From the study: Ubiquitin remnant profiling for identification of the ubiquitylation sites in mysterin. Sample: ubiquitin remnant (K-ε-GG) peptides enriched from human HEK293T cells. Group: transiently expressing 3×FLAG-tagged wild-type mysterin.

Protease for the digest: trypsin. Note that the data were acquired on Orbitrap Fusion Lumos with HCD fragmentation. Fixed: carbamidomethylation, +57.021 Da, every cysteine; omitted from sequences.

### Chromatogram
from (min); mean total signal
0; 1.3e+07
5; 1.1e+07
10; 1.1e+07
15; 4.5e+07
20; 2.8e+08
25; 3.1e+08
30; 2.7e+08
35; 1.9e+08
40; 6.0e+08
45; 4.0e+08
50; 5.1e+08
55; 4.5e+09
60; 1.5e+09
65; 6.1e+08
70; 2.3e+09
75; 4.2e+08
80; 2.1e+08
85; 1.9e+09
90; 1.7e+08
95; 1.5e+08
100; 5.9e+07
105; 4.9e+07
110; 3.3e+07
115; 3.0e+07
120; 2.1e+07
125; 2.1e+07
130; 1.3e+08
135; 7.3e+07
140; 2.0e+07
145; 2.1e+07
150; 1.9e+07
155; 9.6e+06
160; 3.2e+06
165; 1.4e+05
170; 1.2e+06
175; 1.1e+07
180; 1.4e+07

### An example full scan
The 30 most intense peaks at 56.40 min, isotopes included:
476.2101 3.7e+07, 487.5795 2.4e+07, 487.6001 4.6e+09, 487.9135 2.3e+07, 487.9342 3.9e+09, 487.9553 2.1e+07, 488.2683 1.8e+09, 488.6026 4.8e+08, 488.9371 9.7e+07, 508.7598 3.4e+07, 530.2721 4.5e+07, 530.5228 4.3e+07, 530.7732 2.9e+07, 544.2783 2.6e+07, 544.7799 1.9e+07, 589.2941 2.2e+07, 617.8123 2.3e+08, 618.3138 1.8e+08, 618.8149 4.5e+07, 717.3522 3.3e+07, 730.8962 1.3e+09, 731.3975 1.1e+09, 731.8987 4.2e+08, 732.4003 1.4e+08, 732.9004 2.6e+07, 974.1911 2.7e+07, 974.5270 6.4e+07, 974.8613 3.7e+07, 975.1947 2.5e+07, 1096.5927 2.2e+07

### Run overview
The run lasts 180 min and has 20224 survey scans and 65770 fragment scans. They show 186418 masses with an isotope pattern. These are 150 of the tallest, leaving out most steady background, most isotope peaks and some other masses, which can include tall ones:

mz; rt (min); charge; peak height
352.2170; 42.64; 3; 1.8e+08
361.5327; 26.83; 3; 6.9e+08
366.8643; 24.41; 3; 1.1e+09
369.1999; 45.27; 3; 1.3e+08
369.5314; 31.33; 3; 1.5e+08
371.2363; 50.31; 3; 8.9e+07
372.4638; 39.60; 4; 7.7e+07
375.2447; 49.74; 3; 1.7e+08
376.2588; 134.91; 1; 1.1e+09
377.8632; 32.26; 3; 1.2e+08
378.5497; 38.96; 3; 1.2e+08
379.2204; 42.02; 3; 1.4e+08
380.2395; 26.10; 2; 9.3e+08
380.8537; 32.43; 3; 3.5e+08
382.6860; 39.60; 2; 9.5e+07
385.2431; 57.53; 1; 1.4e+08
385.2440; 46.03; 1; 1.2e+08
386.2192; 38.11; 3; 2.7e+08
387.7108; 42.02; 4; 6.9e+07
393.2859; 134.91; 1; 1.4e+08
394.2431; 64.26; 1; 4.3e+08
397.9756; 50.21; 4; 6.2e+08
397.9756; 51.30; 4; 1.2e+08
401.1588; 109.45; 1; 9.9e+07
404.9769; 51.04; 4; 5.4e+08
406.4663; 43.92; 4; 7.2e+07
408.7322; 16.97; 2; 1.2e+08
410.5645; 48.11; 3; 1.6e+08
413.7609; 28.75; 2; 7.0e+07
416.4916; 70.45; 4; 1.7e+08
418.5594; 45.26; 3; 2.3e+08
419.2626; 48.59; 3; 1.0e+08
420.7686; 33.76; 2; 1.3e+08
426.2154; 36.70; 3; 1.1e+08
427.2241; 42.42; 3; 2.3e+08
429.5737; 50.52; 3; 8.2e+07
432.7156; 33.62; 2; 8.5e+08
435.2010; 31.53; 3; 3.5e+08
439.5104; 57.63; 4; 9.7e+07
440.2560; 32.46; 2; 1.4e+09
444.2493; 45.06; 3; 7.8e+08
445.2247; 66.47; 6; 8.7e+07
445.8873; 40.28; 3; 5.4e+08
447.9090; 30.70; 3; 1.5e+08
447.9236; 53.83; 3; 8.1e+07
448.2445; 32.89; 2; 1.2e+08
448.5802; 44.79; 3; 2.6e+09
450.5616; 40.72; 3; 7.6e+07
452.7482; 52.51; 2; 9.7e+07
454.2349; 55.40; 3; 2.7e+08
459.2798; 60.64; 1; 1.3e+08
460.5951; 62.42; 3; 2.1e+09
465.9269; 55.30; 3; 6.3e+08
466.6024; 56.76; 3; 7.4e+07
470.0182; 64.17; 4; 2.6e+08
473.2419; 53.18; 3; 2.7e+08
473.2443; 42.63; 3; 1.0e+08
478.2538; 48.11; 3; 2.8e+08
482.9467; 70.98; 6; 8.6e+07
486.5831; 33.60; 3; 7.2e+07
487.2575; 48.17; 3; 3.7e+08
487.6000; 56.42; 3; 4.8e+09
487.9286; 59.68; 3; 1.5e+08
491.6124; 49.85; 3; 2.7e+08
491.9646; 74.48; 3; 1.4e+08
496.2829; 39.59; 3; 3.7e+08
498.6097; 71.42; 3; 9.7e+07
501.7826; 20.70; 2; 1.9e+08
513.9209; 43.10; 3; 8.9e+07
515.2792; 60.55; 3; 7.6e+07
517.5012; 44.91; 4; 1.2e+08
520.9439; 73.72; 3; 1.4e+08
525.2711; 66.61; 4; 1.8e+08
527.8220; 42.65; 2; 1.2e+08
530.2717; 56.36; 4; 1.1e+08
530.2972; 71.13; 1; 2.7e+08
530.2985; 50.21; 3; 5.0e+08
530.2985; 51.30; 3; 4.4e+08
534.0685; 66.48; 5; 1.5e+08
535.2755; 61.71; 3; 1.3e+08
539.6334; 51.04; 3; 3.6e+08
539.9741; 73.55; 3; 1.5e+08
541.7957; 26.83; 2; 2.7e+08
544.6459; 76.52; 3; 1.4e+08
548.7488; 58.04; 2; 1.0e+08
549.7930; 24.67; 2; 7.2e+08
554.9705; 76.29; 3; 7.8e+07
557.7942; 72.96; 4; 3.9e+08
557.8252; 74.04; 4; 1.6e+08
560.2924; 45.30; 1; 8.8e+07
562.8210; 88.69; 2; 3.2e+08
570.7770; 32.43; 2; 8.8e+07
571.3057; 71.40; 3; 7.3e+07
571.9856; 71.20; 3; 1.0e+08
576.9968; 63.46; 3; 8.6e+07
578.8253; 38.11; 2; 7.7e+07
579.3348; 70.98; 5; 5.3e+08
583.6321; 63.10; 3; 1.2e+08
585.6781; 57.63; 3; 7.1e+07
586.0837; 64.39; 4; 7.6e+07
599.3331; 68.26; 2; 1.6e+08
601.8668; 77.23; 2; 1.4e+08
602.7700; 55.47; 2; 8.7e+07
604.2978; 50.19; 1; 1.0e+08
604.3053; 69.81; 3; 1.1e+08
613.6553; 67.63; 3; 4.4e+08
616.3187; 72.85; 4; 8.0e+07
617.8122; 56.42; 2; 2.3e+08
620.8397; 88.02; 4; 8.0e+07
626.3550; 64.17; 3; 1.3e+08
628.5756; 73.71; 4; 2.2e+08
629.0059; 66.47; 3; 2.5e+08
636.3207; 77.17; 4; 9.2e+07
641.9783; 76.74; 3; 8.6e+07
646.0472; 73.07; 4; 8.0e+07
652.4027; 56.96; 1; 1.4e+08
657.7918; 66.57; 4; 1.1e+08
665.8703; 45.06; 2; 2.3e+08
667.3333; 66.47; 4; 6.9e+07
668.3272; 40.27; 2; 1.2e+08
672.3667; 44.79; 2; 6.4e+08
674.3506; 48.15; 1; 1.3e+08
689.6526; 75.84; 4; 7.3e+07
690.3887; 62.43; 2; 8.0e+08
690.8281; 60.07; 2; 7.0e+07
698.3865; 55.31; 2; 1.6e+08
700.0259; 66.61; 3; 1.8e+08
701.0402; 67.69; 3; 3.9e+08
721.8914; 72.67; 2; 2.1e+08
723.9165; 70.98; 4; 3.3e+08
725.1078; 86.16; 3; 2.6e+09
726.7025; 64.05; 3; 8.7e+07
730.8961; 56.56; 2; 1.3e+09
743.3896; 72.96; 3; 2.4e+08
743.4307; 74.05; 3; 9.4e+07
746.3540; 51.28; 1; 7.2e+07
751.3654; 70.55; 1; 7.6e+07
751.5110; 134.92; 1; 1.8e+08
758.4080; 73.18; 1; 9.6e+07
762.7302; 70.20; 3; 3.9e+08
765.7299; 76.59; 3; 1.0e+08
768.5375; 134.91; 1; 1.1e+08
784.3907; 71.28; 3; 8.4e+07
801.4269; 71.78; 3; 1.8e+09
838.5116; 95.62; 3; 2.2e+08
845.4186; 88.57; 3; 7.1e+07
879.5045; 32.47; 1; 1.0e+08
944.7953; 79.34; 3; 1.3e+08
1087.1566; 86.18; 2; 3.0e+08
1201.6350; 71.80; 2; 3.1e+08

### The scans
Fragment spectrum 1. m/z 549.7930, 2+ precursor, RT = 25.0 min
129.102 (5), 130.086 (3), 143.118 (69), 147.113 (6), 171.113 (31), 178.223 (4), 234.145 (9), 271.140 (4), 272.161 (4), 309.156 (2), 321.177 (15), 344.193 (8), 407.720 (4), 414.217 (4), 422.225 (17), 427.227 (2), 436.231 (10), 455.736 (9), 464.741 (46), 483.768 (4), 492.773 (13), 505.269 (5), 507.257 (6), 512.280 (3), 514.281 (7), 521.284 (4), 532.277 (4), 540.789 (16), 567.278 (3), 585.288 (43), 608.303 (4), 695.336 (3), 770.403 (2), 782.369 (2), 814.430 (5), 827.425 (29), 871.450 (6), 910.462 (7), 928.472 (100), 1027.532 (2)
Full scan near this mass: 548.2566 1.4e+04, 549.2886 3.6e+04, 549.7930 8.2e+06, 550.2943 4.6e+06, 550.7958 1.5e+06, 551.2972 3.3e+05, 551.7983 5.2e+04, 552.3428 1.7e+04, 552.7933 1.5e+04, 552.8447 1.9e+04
Possible identities:
- AVTK(gg)YTSSK (prob. 99%)
Assigned peaks: 129.102 y1-H2O | 130.086 y1-NH3 | 143.118 a2 | 147.113 y1 | 171.113 b2 | 234.145 y2 | 272.161 b3 | 321.177 y3 | 344.193 internal-TK(gg) | 414.217 y6²⁺ | 422.225 y4 | 455.736 y7-H2O²⁺ | 464.741 y7²⁺ | 505.269 y8-H2O²⁺ | 507.257 internal-TK(gg)Y | 514.281 y8²⁺ | 540.789 precursor-H2O²⁺ | 567.278 y5-H2O | 585.288 y5 | 608.303 internal-TK(gg)YT | 827.425 y6 | 910.462 y7-H2O | 928.472 y7 | 1027.532 y8

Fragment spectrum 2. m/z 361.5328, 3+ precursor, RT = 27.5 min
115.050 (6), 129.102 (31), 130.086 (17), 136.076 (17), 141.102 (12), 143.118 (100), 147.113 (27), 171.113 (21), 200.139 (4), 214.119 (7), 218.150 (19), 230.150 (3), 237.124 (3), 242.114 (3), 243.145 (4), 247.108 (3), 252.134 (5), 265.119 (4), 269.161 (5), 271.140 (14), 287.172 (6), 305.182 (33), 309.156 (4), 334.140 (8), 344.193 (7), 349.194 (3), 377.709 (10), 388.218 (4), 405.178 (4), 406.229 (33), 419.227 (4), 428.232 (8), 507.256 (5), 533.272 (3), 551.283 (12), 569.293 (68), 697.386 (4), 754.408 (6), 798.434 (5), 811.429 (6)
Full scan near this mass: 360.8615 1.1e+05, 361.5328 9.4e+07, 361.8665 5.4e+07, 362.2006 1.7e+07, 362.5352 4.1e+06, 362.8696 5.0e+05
Possible identities:
- GIGTPQPDVAK (prob. 99%)
Assigned peaks: 129.102 y1-H2O | 130.086 y1-NH3 | 143.118 a2 | 147.113 y1 | 171.113 b2 | 200.139 a3 | 218.150 y2 | 377.709 y7²⁺ | 419.227 y8-H2O²⁺ | 428.232 y8²⁺ | 754.408 y7

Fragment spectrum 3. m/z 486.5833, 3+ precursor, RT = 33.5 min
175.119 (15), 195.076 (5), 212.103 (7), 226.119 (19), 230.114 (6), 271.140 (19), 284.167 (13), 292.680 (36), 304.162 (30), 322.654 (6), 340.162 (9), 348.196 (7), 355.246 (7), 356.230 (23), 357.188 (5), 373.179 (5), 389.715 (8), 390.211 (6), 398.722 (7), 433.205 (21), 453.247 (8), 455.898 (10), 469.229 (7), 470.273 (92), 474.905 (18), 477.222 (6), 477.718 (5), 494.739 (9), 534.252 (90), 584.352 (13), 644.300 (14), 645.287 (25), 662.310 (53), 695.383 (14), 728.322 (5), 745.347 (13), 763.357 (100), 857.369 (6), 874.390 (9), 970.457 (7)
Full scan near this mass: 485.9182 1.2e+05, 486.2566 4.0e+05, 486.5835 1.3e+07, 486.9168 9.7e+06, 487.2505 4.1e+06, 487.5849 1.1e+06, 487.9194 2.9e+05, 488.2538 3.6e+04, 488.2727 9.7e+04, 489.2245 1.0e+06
Possible identities:
- LK(gg)NPQTQTEER (prob. 98%)
Assigned peaks: 175.119 y1 | 212.103 internal-NP | 226.119 internal-PQ | 230.114 internal-QT | 284.167 b4²⁺ | 304.162 y2 | 322.654 y5-H2O²⁺ | 340.162 internal-NPQ | 348.196 b5²⁺ | 356.230 b2 | 357.188 internal-K(gg)N | 373.179 y6-H2O²⁺ | 389.715 b6-H2O²⁺ | 390.211 b6-NH3²⁺ | 398.722 b6²⁺ | 433.205 y3 | 453.247 b3-NH3 | 470.273 b3 | 494.739 y8²⁺ | 534.252 y4 | 644.300 y5-H2O | 645.287 y5-NH3 | 662.310 y5 | 695.383 b5 | 745.347 y6-H2O | 763.357 y6 | 874.390 y7-NH3 | 970.457 y8-H2O

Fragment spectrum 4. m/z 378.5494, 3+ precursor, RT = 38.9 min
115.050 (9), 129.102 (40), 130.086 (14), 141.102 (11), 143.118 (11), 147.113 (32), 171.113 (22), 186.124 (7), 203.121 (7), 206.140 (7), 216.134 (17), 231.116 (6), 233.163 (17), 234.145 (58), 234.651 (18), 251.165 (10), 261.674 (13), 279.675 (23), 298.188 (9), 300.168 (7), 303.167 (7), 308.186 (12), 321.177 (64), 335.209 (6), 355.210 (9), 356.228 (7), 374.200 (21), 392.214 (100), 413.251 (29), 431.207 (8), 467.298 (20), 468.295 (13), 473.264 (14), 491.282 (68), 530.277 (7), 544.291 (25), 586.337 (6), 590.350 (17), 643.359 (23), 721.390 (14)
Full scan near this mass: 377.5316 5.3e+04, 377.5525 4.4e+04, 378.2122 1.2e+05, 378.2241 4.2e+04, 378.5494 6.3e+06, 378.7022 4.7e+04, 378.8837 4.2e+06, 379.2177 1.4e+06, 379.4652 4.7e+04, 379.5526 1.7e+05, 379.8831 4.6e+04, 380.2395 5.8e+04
Possible identities:
- LGK(gg)MVVASSK (prob. 99%)
Assigned peaks: 129.102 y1-H2O | 130.086 y1-NH3 | 143.118 a2 | 147.113 y1 | 171.113 b2 | 203.121 internal-MV-CO | 216.134 y2-H2O | 231.116 internal-MV | 234.145 y2 | 300.168 internal-GK(gg) | 303.167 y3-H2O | 321.177 y3 | 374.200 y4-H2O | 392.214 y4 | 413.251 b3 | 431.207 internal-GK(gg)M | 491.282 y5 | 530.277 internal-GK(gg)MV | 544.291 b4 | 590.350 y6 | 643.359 b5 | 721.390 y7

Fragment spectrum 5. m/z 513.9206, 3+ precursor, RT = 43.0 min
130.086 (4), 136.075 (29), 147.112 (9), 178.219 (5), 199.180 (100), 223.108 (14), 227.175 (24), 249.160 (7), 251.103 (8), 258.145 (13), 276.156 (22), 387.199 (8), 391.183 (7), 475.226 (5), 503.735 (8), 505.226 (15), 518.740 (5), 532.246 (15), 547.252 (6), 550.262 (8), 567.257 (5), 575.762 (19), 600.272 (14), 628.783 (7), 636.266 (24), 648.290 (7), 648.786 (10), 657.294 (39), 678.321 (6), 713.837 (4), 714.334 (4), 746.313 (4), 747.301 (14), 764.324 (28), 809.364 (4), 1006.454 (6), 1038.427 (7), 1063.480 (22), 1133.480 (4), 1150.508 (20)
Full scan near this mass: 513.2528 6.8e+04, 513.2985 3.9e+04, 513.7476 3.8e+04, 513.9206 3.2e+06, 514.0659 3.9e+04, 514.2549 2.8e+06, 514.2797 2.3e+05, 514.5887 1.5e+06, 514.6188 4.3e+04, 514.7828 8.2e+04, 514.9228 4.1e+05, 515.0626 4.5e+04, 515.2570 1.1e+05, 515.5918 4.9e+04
Possible identities:
- LIYSGK(gg)QMNDEK (prob. 99%)
Assigned peaks: 130.086 y1-NH3 | 136.075 imm. Y | 147.112 y1 | 199.180 a2 | 223.108 internal-YS-CO | 227.175 b2 | 251.103 internal-YS | 258.145 y2-H2O | 276.156 y2 | 387.199 internal-SGK(gg) | 391.183 y3 | 503.735 y7²⁺ | 505.226 y4 | 532.246 y8²⁺ | 550.262 internal-YSGK(gg) | 575.762 y9²⁺ | 636.266 y5 | 648.290 y10-H2O²⁺ | 648.786 y10-NH3²⁺ | 657.294 y10²⁺ | 713.837 y11²⁺ | 714.334 y11²⁺+i | 746.313 y6-H2O | 747.301 y6-NH3 | 764.324 y6 | 1006.454 y7 | 1063.480 y8 | 1133.480 y9-NH3 | 1150.508 y9

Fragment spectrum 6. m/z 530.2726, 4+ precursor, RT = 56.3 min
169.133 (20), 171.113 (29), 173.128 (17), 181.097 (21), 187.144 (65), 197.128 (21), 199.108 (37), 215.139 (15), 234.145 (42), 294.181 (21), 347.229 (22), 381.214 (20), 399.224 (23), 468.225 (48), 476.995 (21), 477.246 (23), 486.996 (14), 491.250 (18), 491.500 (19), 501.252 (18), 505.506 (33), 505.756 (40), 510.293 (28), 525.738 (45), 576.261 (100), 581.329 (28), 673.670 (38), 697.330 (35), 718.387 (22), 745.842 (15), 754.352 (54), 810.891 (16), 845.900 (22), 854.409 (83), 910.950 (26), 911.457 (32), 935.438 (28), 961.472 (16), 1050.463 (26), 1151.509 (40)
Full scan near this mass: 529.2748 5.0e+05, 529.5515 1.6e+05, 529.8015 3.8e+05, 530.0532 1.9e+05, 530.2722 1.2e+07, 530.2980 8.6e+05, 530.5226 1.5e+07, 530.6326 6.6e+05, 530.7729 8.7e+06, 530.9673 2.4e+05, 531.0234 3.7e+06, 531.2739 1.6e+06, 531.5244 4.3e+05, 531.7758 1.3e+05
Possible identities:
- VPTISINK(gg)TDGCHAYLSK (prob. 99%)
Assigned peaks: 169.133 a2 | 171.113 internal-PT-CO | 181.097 internal-PT-H2O | 187.144 internal-TI-CO | 197.128 b2 | 199.108 internal-PT | 215.139 internal-TI | 234.145 y2 | 347.229 y3 | 399.224 internal-PTIS | 468.225 y8²⁺ | 505.506 y17⁴⁺ | 505.756 y17⁴⁺+i | 510.293 y4 | 525.738 y9²⁺ | 576.261 y10²⁺ | 581.329 y5 | 673.670 y17³⁺ | 697.330 y11²⁺ | 718.387 y6 | 745.842 y12-NH3²⁺ | 754.352 y12²⁺ | 810.891 y13²⁺ | 845.900 y14-NH3²⁺ | 854.409 y14²⁺ | 910.950 y15²⁺ | 911.457 y15²⁺+i | 935.438 y8 | 961.472 y16²⁺ | 1050.463 y9 | 1151.509 y10

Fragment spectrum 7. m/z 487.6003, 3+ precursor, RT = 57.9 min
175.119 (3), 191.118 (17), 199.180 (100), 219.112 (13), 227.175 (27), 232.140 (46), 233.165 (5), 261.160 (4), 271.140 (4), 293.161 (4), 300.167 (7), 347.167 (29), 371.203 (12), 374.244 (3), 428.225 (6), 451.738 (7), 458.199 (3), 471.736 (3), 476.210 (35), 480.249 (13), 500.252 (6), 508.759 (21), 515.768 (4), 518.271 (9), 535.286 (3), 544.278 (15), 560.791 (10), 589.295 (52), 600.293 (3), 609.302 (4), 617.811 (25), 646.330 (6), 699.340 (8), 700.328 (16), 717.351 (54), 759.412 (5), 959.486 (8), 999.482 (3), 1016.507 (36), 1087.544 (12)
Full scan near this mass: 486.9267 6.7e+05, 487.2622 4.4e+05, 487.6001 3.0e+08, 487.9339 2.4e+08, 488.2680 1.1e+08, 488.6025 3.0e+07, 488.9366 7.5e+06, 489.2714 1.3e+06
Possible identities:
- LIFAGK(gg)QLEDGR (prob. 99%)
Assigned peaks: 175.119 y1 | 191.118 internal-FA-CO | 199.180 a2 | 219.112 internal-FA | 227.175 b2 | 232.140 y2 | 233.165 internal-IF-CO | 261.160 internal-IF | 300.167 internal-GK(gg) | 347.167 y3 | 371.203 internal-K(gg)Q | 374.244 b3 | 428.225 internal-GK(gg)Q | 458.199 y4-H2O | 471.736 y7-NH3²⁺ | 476.210 y4 | 480.249 y7²⁺ | 508.759 y8²⁺ | 518.271 internal-FAGK(gg) | 544.278 y9²⁺ | 589.295 y5 | 609.302 y10-NH3²⁺ | 617.811 y10²⁺ | 699.340 y6-H2O | 700.328 y6-NH3 | 717.351 y6 | 959.486 y7 | 999.482 y8-NH3 | 1016.507 y8 | 1087.544 y9

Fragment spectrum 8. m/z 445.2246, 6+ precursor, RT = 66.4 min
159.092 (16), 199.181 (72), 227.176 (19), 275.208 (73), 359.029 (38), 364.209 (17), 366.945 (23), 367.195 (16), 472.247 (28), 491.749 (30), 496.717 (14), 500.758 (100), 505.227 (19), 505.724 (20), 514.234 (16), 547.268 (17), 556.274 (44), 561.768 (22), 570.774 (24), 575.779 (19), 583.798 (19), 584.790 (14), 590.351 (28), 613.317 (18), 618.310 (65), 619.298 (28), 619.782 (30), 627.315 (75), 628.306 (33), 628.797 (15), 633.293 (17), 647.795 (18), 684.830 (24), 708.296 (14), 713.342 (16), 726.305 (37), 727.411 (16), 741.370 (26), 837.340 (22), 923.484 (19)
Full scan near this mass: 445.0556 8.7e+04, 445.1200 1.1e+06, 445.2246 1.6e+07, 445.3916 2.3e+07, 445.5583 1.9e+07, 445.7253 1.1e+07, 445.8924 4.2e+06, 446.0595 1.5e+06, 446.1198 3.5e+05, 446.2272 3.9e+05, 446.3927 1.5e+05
Possible identities:
- LIQFHFHWGSLDGQGSEHTVDKK (prob. 90%)
Assigned peaks: 159.092 imm. W | 199.181 a2 | 227.176 b2 | 275.208 y2 | 364.209 y6²⁺ | 472.247 y8²⁺ | 491.749 y9-H2O²⁺ | 500.758 y9²⁺ | 556.274 b14³⁺ | 583.798 b9²⁺ | 584.790 y11-NH3²⁺ | 590.351 y5 | 618.310 b10-H2O²⁺ | 627.315 b10²⁺ | 727.411 y6 | 741.370 b12²⁺ | 923.484 b7

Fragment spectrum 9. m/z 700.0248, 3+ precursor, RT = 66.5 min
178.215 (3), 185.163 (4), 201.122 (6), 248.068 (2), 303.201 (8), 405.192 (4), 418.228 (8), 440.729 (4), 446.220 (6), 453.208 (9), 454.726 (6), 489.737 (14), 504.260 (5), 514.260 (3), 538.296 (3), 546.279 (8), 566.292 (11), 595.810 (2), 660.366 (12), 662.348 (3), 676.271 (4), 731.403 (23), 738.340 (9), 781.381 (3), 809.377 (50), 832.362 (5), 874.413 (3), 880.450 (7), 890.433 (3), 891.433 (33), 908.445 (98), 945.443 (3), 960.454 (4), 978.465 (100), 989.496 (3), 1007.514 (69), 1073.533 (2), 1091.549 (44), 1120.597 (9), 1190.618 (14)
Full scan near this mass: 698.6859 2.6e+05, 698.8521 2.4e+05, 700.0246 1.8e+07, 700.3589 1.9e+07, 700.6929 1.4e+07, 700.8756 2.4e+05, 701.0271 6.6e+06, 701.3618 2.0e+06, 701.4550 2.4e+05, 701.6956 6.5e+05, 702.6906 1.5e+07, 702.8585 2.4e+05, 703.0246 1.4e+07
Possible identities:
- DLSHIGDAVVISCAK(gg)DGVK (prob. 99%)
Assigned peaks: 201.122 a2 | 248.068 internal-SC | 303.201 y3 | 405.192 b8²⁺ | 418.228 y4 | 446.220 y7²⁺ | 453.208 b4 | 454.726 b9²⁺ | 489.737 y8²⁺ | 504.260 b10²⁺ | 514.260 internal-K(gg)DGV | 538.296 a5 | 546.279 y9²⁺ | 566.292 b5 | 595.810 y10²⁺ | 660.366 y5 | 731.403 y6 | 738.340 b7 | 781.381 a8 | 809.377 b8 | 874.413 y7-NH3 | 880.450 a9 | 890.433 b9-H2O | 891.433 y7 | 908.445 b9 | 960.454 y8-H2O | 978.465 y8 | 989.496 b10-H2O | 1007.514 b10 | 1073.533 y9-H2O | 1091.549 y9 | 1120.597 b11 | 1190.618 y10

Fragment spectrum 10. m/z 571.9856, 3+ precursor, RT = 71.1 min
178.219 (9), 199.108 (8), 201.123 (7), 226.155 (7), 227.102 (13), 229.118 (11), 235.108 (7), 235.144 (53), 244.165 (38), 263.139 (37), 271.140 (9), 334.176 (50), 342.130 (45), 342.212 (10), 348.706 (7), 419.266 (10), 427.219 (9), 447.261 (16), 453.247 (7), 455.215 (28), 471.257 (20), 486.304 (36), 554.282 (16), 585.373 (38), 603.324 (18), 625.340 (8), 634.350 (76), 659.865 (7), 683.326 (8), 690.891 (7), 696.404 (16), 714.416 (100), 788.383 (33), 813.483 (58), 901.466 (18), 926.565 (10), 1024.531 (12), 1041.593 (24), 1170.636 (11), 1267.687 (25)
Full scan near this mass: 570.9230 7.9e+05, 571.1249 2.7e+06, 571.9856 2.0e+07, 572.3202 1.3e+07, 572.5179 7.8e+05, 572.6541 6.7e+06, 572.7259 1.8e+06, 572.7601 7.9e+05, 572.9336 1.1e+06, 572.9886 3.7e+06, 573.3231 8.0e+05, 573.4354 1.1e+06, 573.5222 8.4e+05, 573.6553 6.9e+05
Possible identities:
- VYALPEDLVEVK(gg)PK (prob. 99%)
Assigned peaks: 199.108 internal-PE-CO | 201.123 internal-DL-CO | 226.155 y2-H2O | 227.102 internal-PE | 229.118 internal-DL | 235.108 internal-YA | 235.144 a2 | 244.165 y2 | 263.139 b2 | 334.176 b3 | 342.130 internal-PED | 342.212 internal-VK(gg) | 348.706 y5-H2O²⁺ | 419.266 a4 | 447.261 b4 | 453.247 internal-EVK(gg)-H2O | 455.215 internal-LPED | 471.257 internal-EVK(gg) | 486.304 y3 | 554.282 internal-PEDLV | 585.373 y4 | 625.340 y10-H2O²⁺ | 634.350 y10²⁺ | 683.326 internal-PEDLVE | 690.891 y11²⁺ | 696.404 y5-H2O | 714.416 y5 | 788.383 b7 | 813.483 y6 | 901.466 b8 | 926.565 y7 | 1041.593 y8 | 1170.636 y9 | 1267.687 y10

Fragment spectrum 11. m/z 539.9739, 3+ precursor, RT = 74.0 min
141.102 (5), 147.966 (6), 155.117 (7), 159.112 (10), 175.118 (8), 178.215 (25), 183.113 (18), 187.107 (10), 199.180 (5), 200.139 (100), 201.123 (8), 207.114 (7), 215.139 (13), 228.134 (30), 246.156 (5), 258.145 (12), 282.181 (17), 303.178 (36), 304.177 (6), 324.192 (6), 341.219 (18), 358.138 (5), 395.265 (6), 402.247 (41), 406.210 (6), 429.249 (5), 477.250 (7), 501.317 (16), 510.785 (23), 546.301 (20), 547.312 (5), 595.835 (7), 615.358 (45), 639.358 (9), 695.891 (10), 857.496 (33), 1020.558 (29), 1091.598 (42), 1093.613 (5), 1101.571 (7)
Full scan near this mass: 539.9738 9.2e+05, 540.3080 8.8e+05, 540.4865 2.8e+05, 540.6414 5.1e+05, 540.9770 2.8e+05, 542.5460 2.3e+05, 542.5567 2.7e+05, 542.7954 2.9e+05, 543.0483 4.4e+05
Possible identities:
- NLLSVAYK(gg)NVVGAR (prob. 99%)
Assigned peaks: 159.112 internal-SV-CO | 175.118 y1 | 183.113 internal-LS-H2O | 187.107 internal-SV | 200.139 a2 | 201.123 internal-LS | 228.134 b2 | 246.156 y2 | 258.145 internal-SVA | 303.178 y3 | 324.192 b3-NH3 | 341.219 b3 | 402.247 y4 | 406.210 internal-YK(gg) | 429.249 y7²⁺ | 477.250 internal-AYK(gg) | 501.317 y5 | 510.785 y8²⁺ | 546.301 y9²⁺ | 595.835 y10²⁺ | 615.358 y6 | 639.358 y11²⁺ | 695.891 y12²⁺ | 857.496 y7 | 1020.558 y8 | 1091.598 y9

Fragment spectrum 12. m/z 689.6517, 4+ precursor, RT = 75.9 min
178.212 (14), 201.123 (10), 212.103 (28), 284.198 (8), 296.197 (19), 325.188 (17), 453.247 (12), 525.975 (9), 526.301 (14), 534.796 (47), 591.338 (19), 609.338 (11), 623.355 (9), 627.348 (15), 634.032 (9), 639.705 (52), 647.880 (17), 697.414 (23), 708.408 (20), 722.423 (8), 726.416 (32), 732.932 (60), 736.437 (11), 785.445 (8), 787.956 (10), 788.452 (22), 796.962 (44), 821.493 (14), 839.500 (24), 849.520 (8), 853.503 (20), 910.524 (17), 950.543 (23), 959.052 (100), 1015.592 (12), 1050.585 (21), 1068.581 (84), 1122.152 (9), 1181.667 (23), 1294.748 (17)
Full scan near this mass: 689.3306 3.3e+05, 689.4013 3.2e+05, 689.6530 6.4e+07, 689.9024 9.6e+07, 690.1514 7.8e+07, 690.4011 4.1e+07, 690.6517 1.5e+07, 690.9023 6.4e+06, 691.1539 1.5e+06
Possible identities:
- VTIAQGGVLPNIQAVLLPK(gg)KTESHK (prob. 55%)
- VTIAQGGVLPNIQAVLLPKK(gg)TESHK (prob. 40%)
Same sequence; the site is what is uncertain.
Assigned peaks for the first candidate: 201.123 b2 | 212.103 internal-PN | 284.198 internal-AVL | 296.197 b3-H2O | 325.188 internal-LPN | 453.247 internal-PNIQ | 534.796 y8²⁺ | 591.338 y9²⁺ | 609.338 b7-H2O | 623.355 internal-PNIQAV | 627.348 b7 | 639.705 y16³⁺ | 647.880 y10²⁺ | 697.414 y11²⁺ | 708.408 b8-H2O | 726.416 b8 | 732.932 y12²⁺ | 787.956 y13-H2O²⁺ | 788.452 y13-NH3²⁺ | 796.962 y13²⁺ | 821.493 b9-H2O | 839.500 b9 | 853.503 y14²⁺ | 910.524 y15²⁺ | 950.543 y16-NH3²⁺ | 959.052 y16²⁺ | 1015.592 y17²⁺ | 1068.581 y8 | 1122.152 y20²⁺ | 1181.667 y9 | 1294.748 y10

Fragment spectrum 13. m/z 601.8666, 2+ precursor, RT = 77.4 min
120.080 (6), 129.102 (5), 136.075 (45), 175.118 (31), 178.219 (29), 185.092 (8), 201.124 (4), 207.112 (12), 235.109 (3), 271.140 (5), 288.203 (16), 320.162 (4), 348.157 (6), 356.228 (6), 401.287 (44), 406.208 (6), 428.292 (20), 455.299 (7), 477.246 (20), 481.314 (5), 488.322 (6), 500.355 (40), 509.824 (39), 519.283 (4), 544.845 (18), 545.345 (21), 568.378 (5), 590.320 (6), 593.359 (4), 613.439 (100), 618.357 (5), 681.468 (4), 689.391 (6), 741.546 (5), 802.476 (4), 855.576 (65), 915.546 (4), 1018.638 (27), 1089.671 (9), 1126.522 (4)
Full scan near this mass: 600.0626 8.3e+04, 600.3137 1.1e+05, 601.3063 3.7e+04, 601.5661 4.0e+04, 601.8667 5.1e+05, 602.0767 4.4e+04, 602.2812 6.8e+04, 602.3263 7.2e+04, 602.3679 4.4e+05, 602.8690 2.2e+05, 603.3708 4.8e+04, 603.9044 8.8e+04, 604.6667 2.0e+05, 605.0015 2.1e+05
Possible identities:
- (ac)-AAYK(gg)LVLIR (prob. 99%)
Assigned peaks: 136.075 imm. Y | 175.118 y1 | 185.092 b2 | 207.112 internal-AY-CO | 235.109 internal-AY | 288.203 y2 | 320.162 a3 | 348.157 b3 | 356.228 internal-K(gg)L | 401.287 y3 | 406.208 internal-YK(gg) | 428.292 y6²⁺ | 455.299 internal-K(gg)LV | 477.246 internal-AYK(gg) | 500.355 y4 | 509.824 y7²⁺ | 545.345 y8²⁺ | 568.378 internal-K(gg)LVL | 593.359 precursor-NH3²⁺ | 613.439 y5 | 618.357 internal-YK(gg)LV | 855.576 y6 | 1018.638 y7 | 1089.671 y8

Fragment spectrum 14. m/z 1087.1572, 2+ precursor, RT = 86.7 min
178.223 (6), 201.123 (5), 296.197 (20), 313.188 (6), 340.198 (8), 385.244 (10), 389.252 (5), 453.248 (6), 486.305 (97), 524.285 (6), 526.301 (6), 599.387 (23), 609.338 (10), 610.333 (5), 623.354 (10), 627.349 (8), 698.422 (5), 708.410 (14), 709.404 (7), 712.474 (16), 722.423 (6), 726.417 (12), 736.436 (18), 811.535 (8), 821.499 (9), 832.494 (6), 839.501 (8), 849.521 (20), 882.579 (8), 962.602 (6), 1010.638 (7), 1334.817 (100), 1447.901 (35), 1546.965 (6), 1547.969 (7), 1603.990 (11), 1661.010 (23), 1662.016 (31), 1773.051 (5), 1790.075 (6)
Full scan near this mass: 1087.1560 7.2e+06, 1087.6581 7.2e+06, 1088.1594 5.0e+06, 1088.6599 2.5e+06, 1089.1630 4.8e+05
Possible identities:
- VTIAQGGVLPNIQAVLLPK(gg)K (prob. 99%)
Assigned peaks: 201.123 b2 | 296.197 b3-H2O | 313.188 internal-IAQ | 340.198 internal-PK(gg) | 385.244 b4 | 389.252 y2 | 453.248 internal-PNIQ | 486.305 y3 | 524.285 internal-PNIQA | 599.387 y4 | 609.338 b7-H2O | 623.354 internal-PNIQAV | 627.349 b7 | 698.422 a8 | 708.410 b8-H2O | 712.474 y5 | 726.417 b8 | 811.535 y6 | 821.499 b9-H2O | 839.501 b9 | 882.579 y7 | 1010.638 y8 | 1334.817 y11 | 1447.901 y12 | 1546.965 y13 | 1547.969 y13+i | 1603.990 y14 | 1661.010 y15 | 1662.016 y15+i

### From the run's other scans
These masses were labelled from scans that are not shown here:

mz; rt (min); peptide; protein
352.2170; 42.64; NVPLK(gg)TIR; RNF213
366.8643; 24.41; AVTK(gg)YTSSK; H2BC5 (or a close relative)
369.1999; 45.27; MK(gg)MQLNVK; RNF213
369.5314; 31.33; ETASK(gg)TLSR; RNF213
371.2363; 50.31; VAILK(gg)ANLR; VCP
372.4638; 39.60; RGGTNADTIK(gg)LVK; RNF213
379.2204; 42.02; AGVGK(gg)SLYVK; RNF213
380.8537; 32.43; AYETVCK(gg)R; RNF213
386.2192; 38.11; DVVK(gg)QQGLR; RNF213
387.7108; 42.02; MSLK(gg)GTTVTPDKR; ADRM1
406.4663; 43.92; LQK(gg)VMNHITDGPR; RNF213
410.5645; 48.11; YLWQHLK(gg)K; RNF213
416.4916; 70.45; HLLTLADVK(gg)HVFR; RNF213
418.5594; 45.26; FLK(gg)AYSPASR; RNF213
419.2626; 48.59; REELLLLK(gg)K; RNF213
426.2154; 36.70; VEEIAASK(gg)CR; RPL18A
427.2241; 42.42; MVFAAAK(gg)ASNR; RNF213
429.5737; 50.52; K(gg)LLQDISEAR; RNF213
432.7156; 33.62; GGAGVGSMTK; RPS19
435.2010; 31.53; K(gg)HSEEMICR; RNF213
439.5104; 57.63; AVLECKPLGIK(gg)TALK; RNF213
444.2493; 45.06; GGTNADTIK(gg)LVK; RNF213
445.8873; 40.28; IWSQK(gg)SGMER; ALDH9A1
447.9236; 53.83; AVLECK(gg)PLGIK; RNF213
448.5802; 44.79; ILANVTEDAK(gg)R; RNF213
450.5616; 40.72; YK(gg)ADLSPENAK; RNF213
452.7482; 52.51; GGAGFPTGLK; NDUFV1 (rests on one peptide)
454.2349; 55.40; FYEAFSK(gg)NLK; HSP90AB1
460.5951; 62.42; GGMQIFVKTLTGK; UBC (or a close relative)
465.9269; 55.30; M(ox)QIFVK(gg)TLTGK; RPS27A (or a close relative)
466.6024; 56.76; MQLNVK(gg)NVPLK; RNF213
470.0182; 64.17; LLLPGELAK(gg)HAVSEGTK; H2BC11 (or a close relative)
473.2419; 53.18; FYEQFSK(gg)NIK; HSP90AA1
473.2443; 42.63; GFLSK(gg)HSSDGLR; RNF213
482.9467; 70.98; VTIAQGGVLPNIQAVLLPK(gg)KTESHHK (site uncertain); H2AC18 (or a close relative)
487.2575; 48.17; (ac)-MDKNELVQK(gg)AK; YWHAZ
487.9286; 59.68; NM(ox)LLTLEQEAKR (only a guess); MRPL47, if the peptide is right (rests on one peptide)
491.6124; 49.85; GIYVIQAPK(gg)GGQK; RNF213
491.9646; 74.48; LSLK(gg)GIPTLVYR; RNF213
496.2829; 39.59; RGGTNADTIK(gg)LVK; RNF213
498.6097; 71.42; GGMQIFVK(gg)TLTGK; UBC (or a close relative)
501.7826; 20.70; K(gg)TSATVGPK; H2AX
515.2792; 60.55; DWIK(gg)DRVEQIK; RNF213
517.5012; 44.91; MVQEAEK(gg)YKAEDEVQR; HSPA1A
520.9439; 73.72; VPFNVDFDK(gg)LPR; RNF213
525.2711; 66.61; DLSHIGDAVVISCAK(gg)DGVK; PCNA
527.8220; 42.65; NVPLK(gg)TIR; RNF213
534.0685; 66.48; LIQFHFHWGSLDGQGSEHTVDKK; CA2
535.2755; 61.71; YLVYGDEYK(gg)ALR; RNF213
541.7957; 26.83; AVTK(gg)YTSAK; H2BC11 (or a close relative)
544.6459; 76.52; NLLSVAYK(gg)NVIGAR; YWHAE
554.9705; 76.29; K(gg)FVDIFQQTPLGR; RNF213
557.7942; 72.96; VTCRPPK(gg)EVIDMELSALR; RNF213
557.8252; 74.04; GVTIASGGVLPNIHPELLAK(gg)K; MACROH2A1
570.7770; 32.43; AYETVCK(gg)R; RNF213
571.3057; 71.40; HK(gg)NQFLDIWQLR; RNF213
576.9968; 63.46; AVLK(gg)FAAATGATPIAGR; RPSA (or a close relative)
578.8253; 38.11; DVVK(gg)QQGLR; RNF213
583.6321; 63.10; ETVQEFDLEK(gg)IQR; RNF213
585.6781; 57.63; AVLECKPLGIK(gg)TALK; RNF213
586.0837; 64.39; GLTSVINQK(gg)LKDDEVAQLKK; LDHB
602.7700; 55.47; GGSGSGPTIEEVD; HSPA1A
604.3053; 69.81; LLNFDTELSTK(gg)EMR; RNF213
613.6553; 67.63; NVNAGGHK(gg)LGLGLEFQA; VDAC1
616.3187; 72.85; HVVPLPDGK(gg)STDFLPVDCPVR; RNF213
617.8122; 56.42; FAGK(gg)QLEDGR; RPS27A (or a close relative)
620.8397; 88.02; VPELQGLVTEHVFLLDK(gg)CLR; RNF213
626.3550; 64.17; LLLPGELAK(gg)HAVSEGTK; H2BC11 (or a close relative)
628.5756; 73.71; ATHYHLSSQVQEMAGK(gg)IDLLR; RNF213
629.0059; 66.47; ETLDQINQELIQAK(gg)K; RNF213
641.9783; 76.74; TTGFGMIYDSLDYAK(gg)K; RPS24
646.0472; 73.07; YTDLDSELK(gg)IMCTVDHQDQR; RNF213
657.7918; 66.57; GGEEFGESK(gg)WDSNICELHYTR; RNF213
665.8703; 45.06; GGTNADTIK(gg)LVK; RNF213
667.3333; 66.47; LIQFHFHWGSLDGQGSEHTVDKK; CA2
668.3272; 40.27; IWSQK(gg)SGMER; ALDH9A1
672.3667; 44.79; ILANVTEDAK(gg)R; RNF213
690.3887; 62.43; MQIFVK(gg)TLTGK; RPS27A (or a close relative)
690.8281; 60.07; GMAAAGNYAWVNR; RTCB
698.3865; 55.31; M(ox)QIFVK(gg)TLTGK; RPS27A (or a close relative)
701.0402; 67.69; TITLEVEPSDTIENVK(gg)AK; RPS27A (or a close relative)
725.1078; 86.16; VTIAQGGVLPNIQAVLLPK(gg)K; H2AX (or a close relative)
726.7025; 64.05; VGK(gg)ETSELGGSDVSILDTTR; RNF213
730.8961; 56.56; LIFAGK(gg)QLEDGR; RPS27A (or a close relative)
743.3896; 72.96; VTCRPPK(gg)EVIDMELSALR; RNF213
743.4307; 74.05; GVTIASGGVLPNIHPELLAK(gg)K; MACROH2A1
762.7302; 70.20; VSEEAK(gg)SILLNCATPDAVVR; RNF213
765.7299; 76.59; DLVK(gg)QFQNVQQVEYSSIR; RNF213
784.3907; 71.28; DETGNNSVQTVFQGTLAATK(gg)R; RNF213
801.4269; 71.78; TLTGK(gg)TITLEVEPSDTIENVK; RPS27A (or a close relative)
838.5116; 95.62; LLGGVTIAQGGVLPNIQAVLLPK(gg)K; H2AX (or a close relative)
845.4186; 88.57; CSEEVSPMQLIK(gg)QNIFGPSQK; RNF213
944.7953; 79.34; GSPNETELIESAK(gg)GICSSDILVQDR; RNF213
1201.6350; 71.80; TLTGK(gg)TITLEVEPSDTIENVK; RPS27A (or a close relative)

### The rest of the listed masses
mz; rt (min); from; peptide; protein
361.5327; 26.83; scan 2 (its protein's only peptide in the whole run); GIGTPQPDVAK; ZHX2 (rests on one peptide)
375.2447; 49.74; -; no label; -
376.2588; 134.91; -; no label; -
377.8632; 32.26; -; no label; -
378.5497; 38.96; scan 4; LGK(gg)MVVASSK; MTHFD1
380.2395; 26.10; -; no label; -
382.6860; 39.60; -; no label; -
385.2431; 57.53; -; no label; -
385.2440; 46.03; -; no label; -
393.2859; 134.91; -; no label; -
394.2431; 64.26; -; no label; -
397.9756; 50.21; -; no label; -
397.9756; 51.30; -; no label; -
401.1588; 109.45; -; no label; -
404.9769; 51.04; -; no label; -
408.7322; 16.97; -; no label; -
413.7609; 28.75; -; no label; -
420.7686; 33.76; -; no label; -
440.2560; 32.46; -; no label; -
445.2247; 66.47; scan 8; LIQFHFHWGSLDGQGSEHTVDKK; CA2
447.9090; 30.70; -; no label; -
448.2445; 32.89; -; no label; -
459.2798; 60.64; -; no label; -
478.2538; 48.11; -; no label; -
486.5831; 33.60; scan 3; LK(gg)NPQTQTEER; RNF213
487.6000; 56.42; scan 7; LIFAGK(gg)QLEDGR; RPS27A (or a close relative)
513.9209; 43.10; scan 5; LIYSGK(gg)QMNDEK; NEDD8
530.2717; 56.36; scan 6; VPTISINK(gg)TDGCHAYLSK; CAP1
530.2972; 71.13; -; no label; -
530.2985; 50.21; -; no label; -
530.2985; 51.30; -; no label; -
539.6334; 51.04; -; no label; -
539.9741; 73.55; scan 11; NLLSVAYK(gg)NVVGAR; YWHAZ (or a close relative)
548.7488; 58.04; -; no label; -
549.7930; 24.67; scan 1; AVTK(gg)YTSSK; H2BC5 (or a close relative)
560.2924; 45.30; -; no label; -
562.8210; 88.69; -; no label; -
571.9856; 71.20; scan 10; VYALPEDLVEVK(gg)PK; PLS3
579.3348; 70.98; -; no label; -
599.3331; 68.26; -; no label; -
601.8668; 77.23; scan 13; (ac)-AAYK(gg)LVLIR; PGAM1 (or a close relative)
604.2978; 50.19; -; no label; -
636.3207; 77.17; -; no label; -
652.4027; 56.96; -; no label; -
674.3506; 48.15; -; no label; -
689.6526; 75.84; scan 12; VTIAQGGVLPNIQAVLLPK(gg)KTESHK (site uncertain); H2AC21 (or a close relative)
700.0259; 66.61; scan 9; DLSHIGDAVVISCAK(gg)DGVK; PCNA
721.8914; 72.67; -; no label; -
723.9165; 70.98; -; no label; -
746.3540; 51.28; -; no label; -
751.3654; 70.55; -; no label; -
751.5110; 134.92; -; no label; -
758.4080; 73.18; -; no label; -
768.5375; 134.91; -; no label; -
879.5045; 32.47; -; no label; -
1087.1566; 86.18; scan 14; VTIAQGGVLPNIQAVLLPK(gg)K; H2AX (or a close relative)

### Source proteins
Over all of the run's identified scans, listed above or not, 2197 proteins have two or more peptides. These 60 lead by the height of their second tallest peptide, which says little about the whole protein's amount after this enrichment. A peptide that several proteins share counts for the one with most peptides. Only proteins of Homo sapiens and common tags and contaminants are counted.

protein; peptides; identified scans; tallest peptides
Ubiquitin-ribosomal protein eS31 fusion protein (RPS27A, P62979); 50; 645; 4.8e+09 1.8e+09 1.4e+09
E3 ubiquitin-protein ligase RNF213 (RNF213, Q63HN8); 495; 2268; 2.6e+09 7.8e+08 3.9e+08
Histone H2B type 1-J (H2BC11, P06899) (or a close relative); 20; 90; 2.7e+08 2.6e+08 9.9e+06
Histone H2AX (H2AX, P16104); 27; 148; 2.6e+09 2.2e+08 1.9e+08
14-3-3 protein zeta/delta (YWHAZ, P63104); 21; 44; 3.7e+08 1.5e+08 8.6e+06
Heat shock 70 kDa protein 1A (HSPA1A, P0DMV8); 59; 160; 1.9e+08 1.2e+08 8.7e+07
Small ribosomal subunit protein uS5 (RPS2, P15880); 18; 42; 6.3e+07 6.1e+07 1.4e+07
Histone H2B type 1-D (H2BC5, P58876); 5; 32; 1.1e+09 5.9e+07 1.1e+06
Core histone macro-H2A.1 (MACROH2A1, O75367); 21; 65; 1.6e+08 5.3e+07 5.1e+07
Heat shock protein HSP 90-beta (HSP90AB1, P08238); 57; 110; 2.7e+08 3.7e+07 2.4e+07
Small ribosomal subunit protein uS19 (RPS15, P62841); 7; 21; 4.7e+07 3.4e+07 2.6e+06
SERPINE1 mRNA-binding protein 1 (SERBP1, Q8NC51); 9; 15; 3.6e+07 3.4e+07 5.7e+05
Carbonic anhydrase 2 (CA2, P00918); 12; 62; 1.5e+08 3.2e+07 1.3e+06
Elongation factor 1-alpha 1 (EEF1A1, P68104) (or a close relative); 38; 176; 5.0e+07 3.0e+07 1.8e+07
Tubulin alpha-1A chain (TUBA1A, Q71U36) (or a close relative); 31; 109; 4.4e+07 3.0e+07 2.5e+07
Transitional endoplasmic reticulum ATPase (VCP, P55072); 43; 99; 8.9e+07 2.8e+07 2.1e+07
Small ubiquitin-related modifier 2 (SUMO2, P61956); 10; 26; 2.8e+07 2.8e+07 2.0e+07
Proteasomal ubiquitin receptor ADRM1 (ADRM1, Q16186); 9; 21; 6.9e+07 2.8e+07 6.8e+06
Eukaryotic initiation factor 4A-I (EIF4A1, P60842); 28; 94; 2.9e+07 2.7e+07 2.7e+07
Isoform 3 of Nucleoside diphosphate kinase B (NME2, P22392-2) (or a close relative); 19; 40; 2.9e+07 2.5e+07 5.4e+06
Histone H3.2 (H3C15, Q71DI3); 14; 24; 4.2e+07 2.5e+07 2.2e+07
Non-selective voltage-gated ion channel VDAC1 (VDAC1, P21796); 16; 47; 4.4e+08 2.4e+07 1.8e+06
Non-selective voltage-gated ion channel VDAC3 (VDAC3, Q9Y277); 10; 29; 6.7e+07 2.4e+07 7.6e+06
Small ribosomal subunit protein uS10 (RPS20, P60866); 6; 12; 2.9e+07 2.4e+07 1.9e+07
Small ribosomal subunit protein eS7 (RPS7, P62081); 16; 31; 2.7e+07 2.3e+07 6.3e+06
14-3-3 protein epsilon (YWHAE, P62258); 25; 62; 1.4e+08 2.2e+07 8.8e+06
Ubiquitin-like protein NEDD8 (NEDD8, Q15843); 13; 43; 8.9e+07 2.2e+07 1.2e+07
Non-selective voltage-gated ion channel VDAC2 (VDAC2, P45880); 10; 26; 3.4e+07 2.2e+07 1.3e+06
Large ribosomal subunit protein uL6 (RPL9, P32969); 12; 18; 3.9e+07 1.8e+07 2.6e+06
MORC family CW-type zinc finger protein 3 (MORC3, Q14149); 9; 16; 2.0e+07 1.8e+07 9.0e+05
Hsc70-interacting protein (ST13, P50502); 8; 12; 2.3e+07 1.7e+07 1.1e+07
Actin, cytoplasmic 2 (ACTG1, P63261); 29; 94; 2.5e+07 1.6e+07 1.3e+07
Tubulin beta chain (TUBB, P07437); 25; 85; 2.3e+07 1.5e+07 1.2e+07
26S proteasome regulatory subunit 7 (PSMC2, P35998); 28; 48; 1.7e+07 1.5e+07 9.3e+06
Histone H1.4 (H1-4, P10412); 28; 49; 1.4e+07 1.4e+07 1.3e+07
L-lactate dehydrogenase B chain (LDHB, P07195); 22; 37; 7.6e+07 1.4e+07 2.6e+06
Serine/threonine-protein phosphatase 2A 65 kDa regulatory subunit A alpha isoform (PPP2R1A, P30153); 21; 34; 5.2e+07 1.4e+07 5.8e+06
E3 ubiquitin-protein ligase ARIH1 (ARIH1, Q9Y4X5); 7; 23; 2.5e+07 1.4e+07 1.2e+06
Small ribosomal subunit protein eS8 (RPS8, P62241); 9; 21; 1.9e+07 1.4e+07 5.5e+06
Serine protease 1 (PRSS1, P00760, Bos taurus), a common contaminant; 7; 14; 1.7e+07 1.4e+07 1.3e+07
Small ribosomal subunit protein RACK1 (RACK1, P63244); 24; 55; 2.2e+07 1.3e+07 6.0e+06
Heat shock cognate 71 kDa protein (HSPA8, P11142); 36; 69; 2.0e+07 1.2e+07 1.2e+07
Proliferating cell nuclear antigen (PCNA, P12004); 13; 40; 1.8e+08 1.2e+07 3.7e+06
Proteasome subunit alpha type-6 (PSMA6, P60900); 12; 25; 1.6e+07 1.2e+07 1.0e+07
26S proteasome non-ATPase regulatory subunit 13 (PSMD13, Q9UNM6); 13; 24; 1.4e+07 1.2e+07 8.7e+06
Large ribosomal subunit protein eL30 (RPL30, P62888); 10; 15; 1.3e+07 1.2e+07 3.8e+06
Ezrin (EZR, P15311); 7; 15; 1.0e+08 1.2e+07 2.0e+06
26S proteasome regulatory subunit 6A (PSMC3, P17980); 34; 77; 5.2e+07 1.1e+07 2.5e+06
Glyceraldehyde-3-phosphate dehydrogenase (GAPDH, P04406); 23; 49; 2.1e+07 1.1e+07 7.3e+06
Histone H4 (H4C1, P62805); 11; 34; 3.5e+07 1.1e+07 8.6e+06
Small ribosomal subunit protein uS2 (RPSA, P08865); 10; 31; 8.6e+07 1.1e+07 2.2e+06
E3 ubiquitin-protein ligase RNF5 (RNF5, Q99942); 6; 26; 1.9e+07 1.1e+07 8.2e+06
Ubiquitin-conjugating enzyme E2 N (UBE2N, P61088); 6; 15; 2.1e+07 1.1e+07 5.9e+06
Cysteine-rich hydrophobic domain-containing protein 2 (CHIC2, Q9UKJ5); 3; 5; 1.5e+07 1.1e+07 4.0e+05
26S proteasome regulatory subunit 10B (PSMC6, P62333); 16; 32; 2.0e+07 1.0e+07 3.1e+06
Large ribosomal subunit protein uL5 (RPL11, P62913); 13; 26; 3.7e+07 9.8e+06 8.5e+06
Large ribosomal subunit protein eL19 (RPL19, P84098); 11; 22; 1.2e+07 9.7e+06 4.5e+06
Elongation factor 2 (EEF2, P13639); 57; 113; 5.4e+07 9.5e+06 9.4e+06
Ubiquitin-like modifier-activating enzyme 1 (UBA1, P22314); 29; 92; 2.7e+07 9.5e+06 6.8e+06
FAS-associated factor 2 (FAF2, Q96CS3); 16; 29; 1.0e+07 9.0e+06 1.8e+06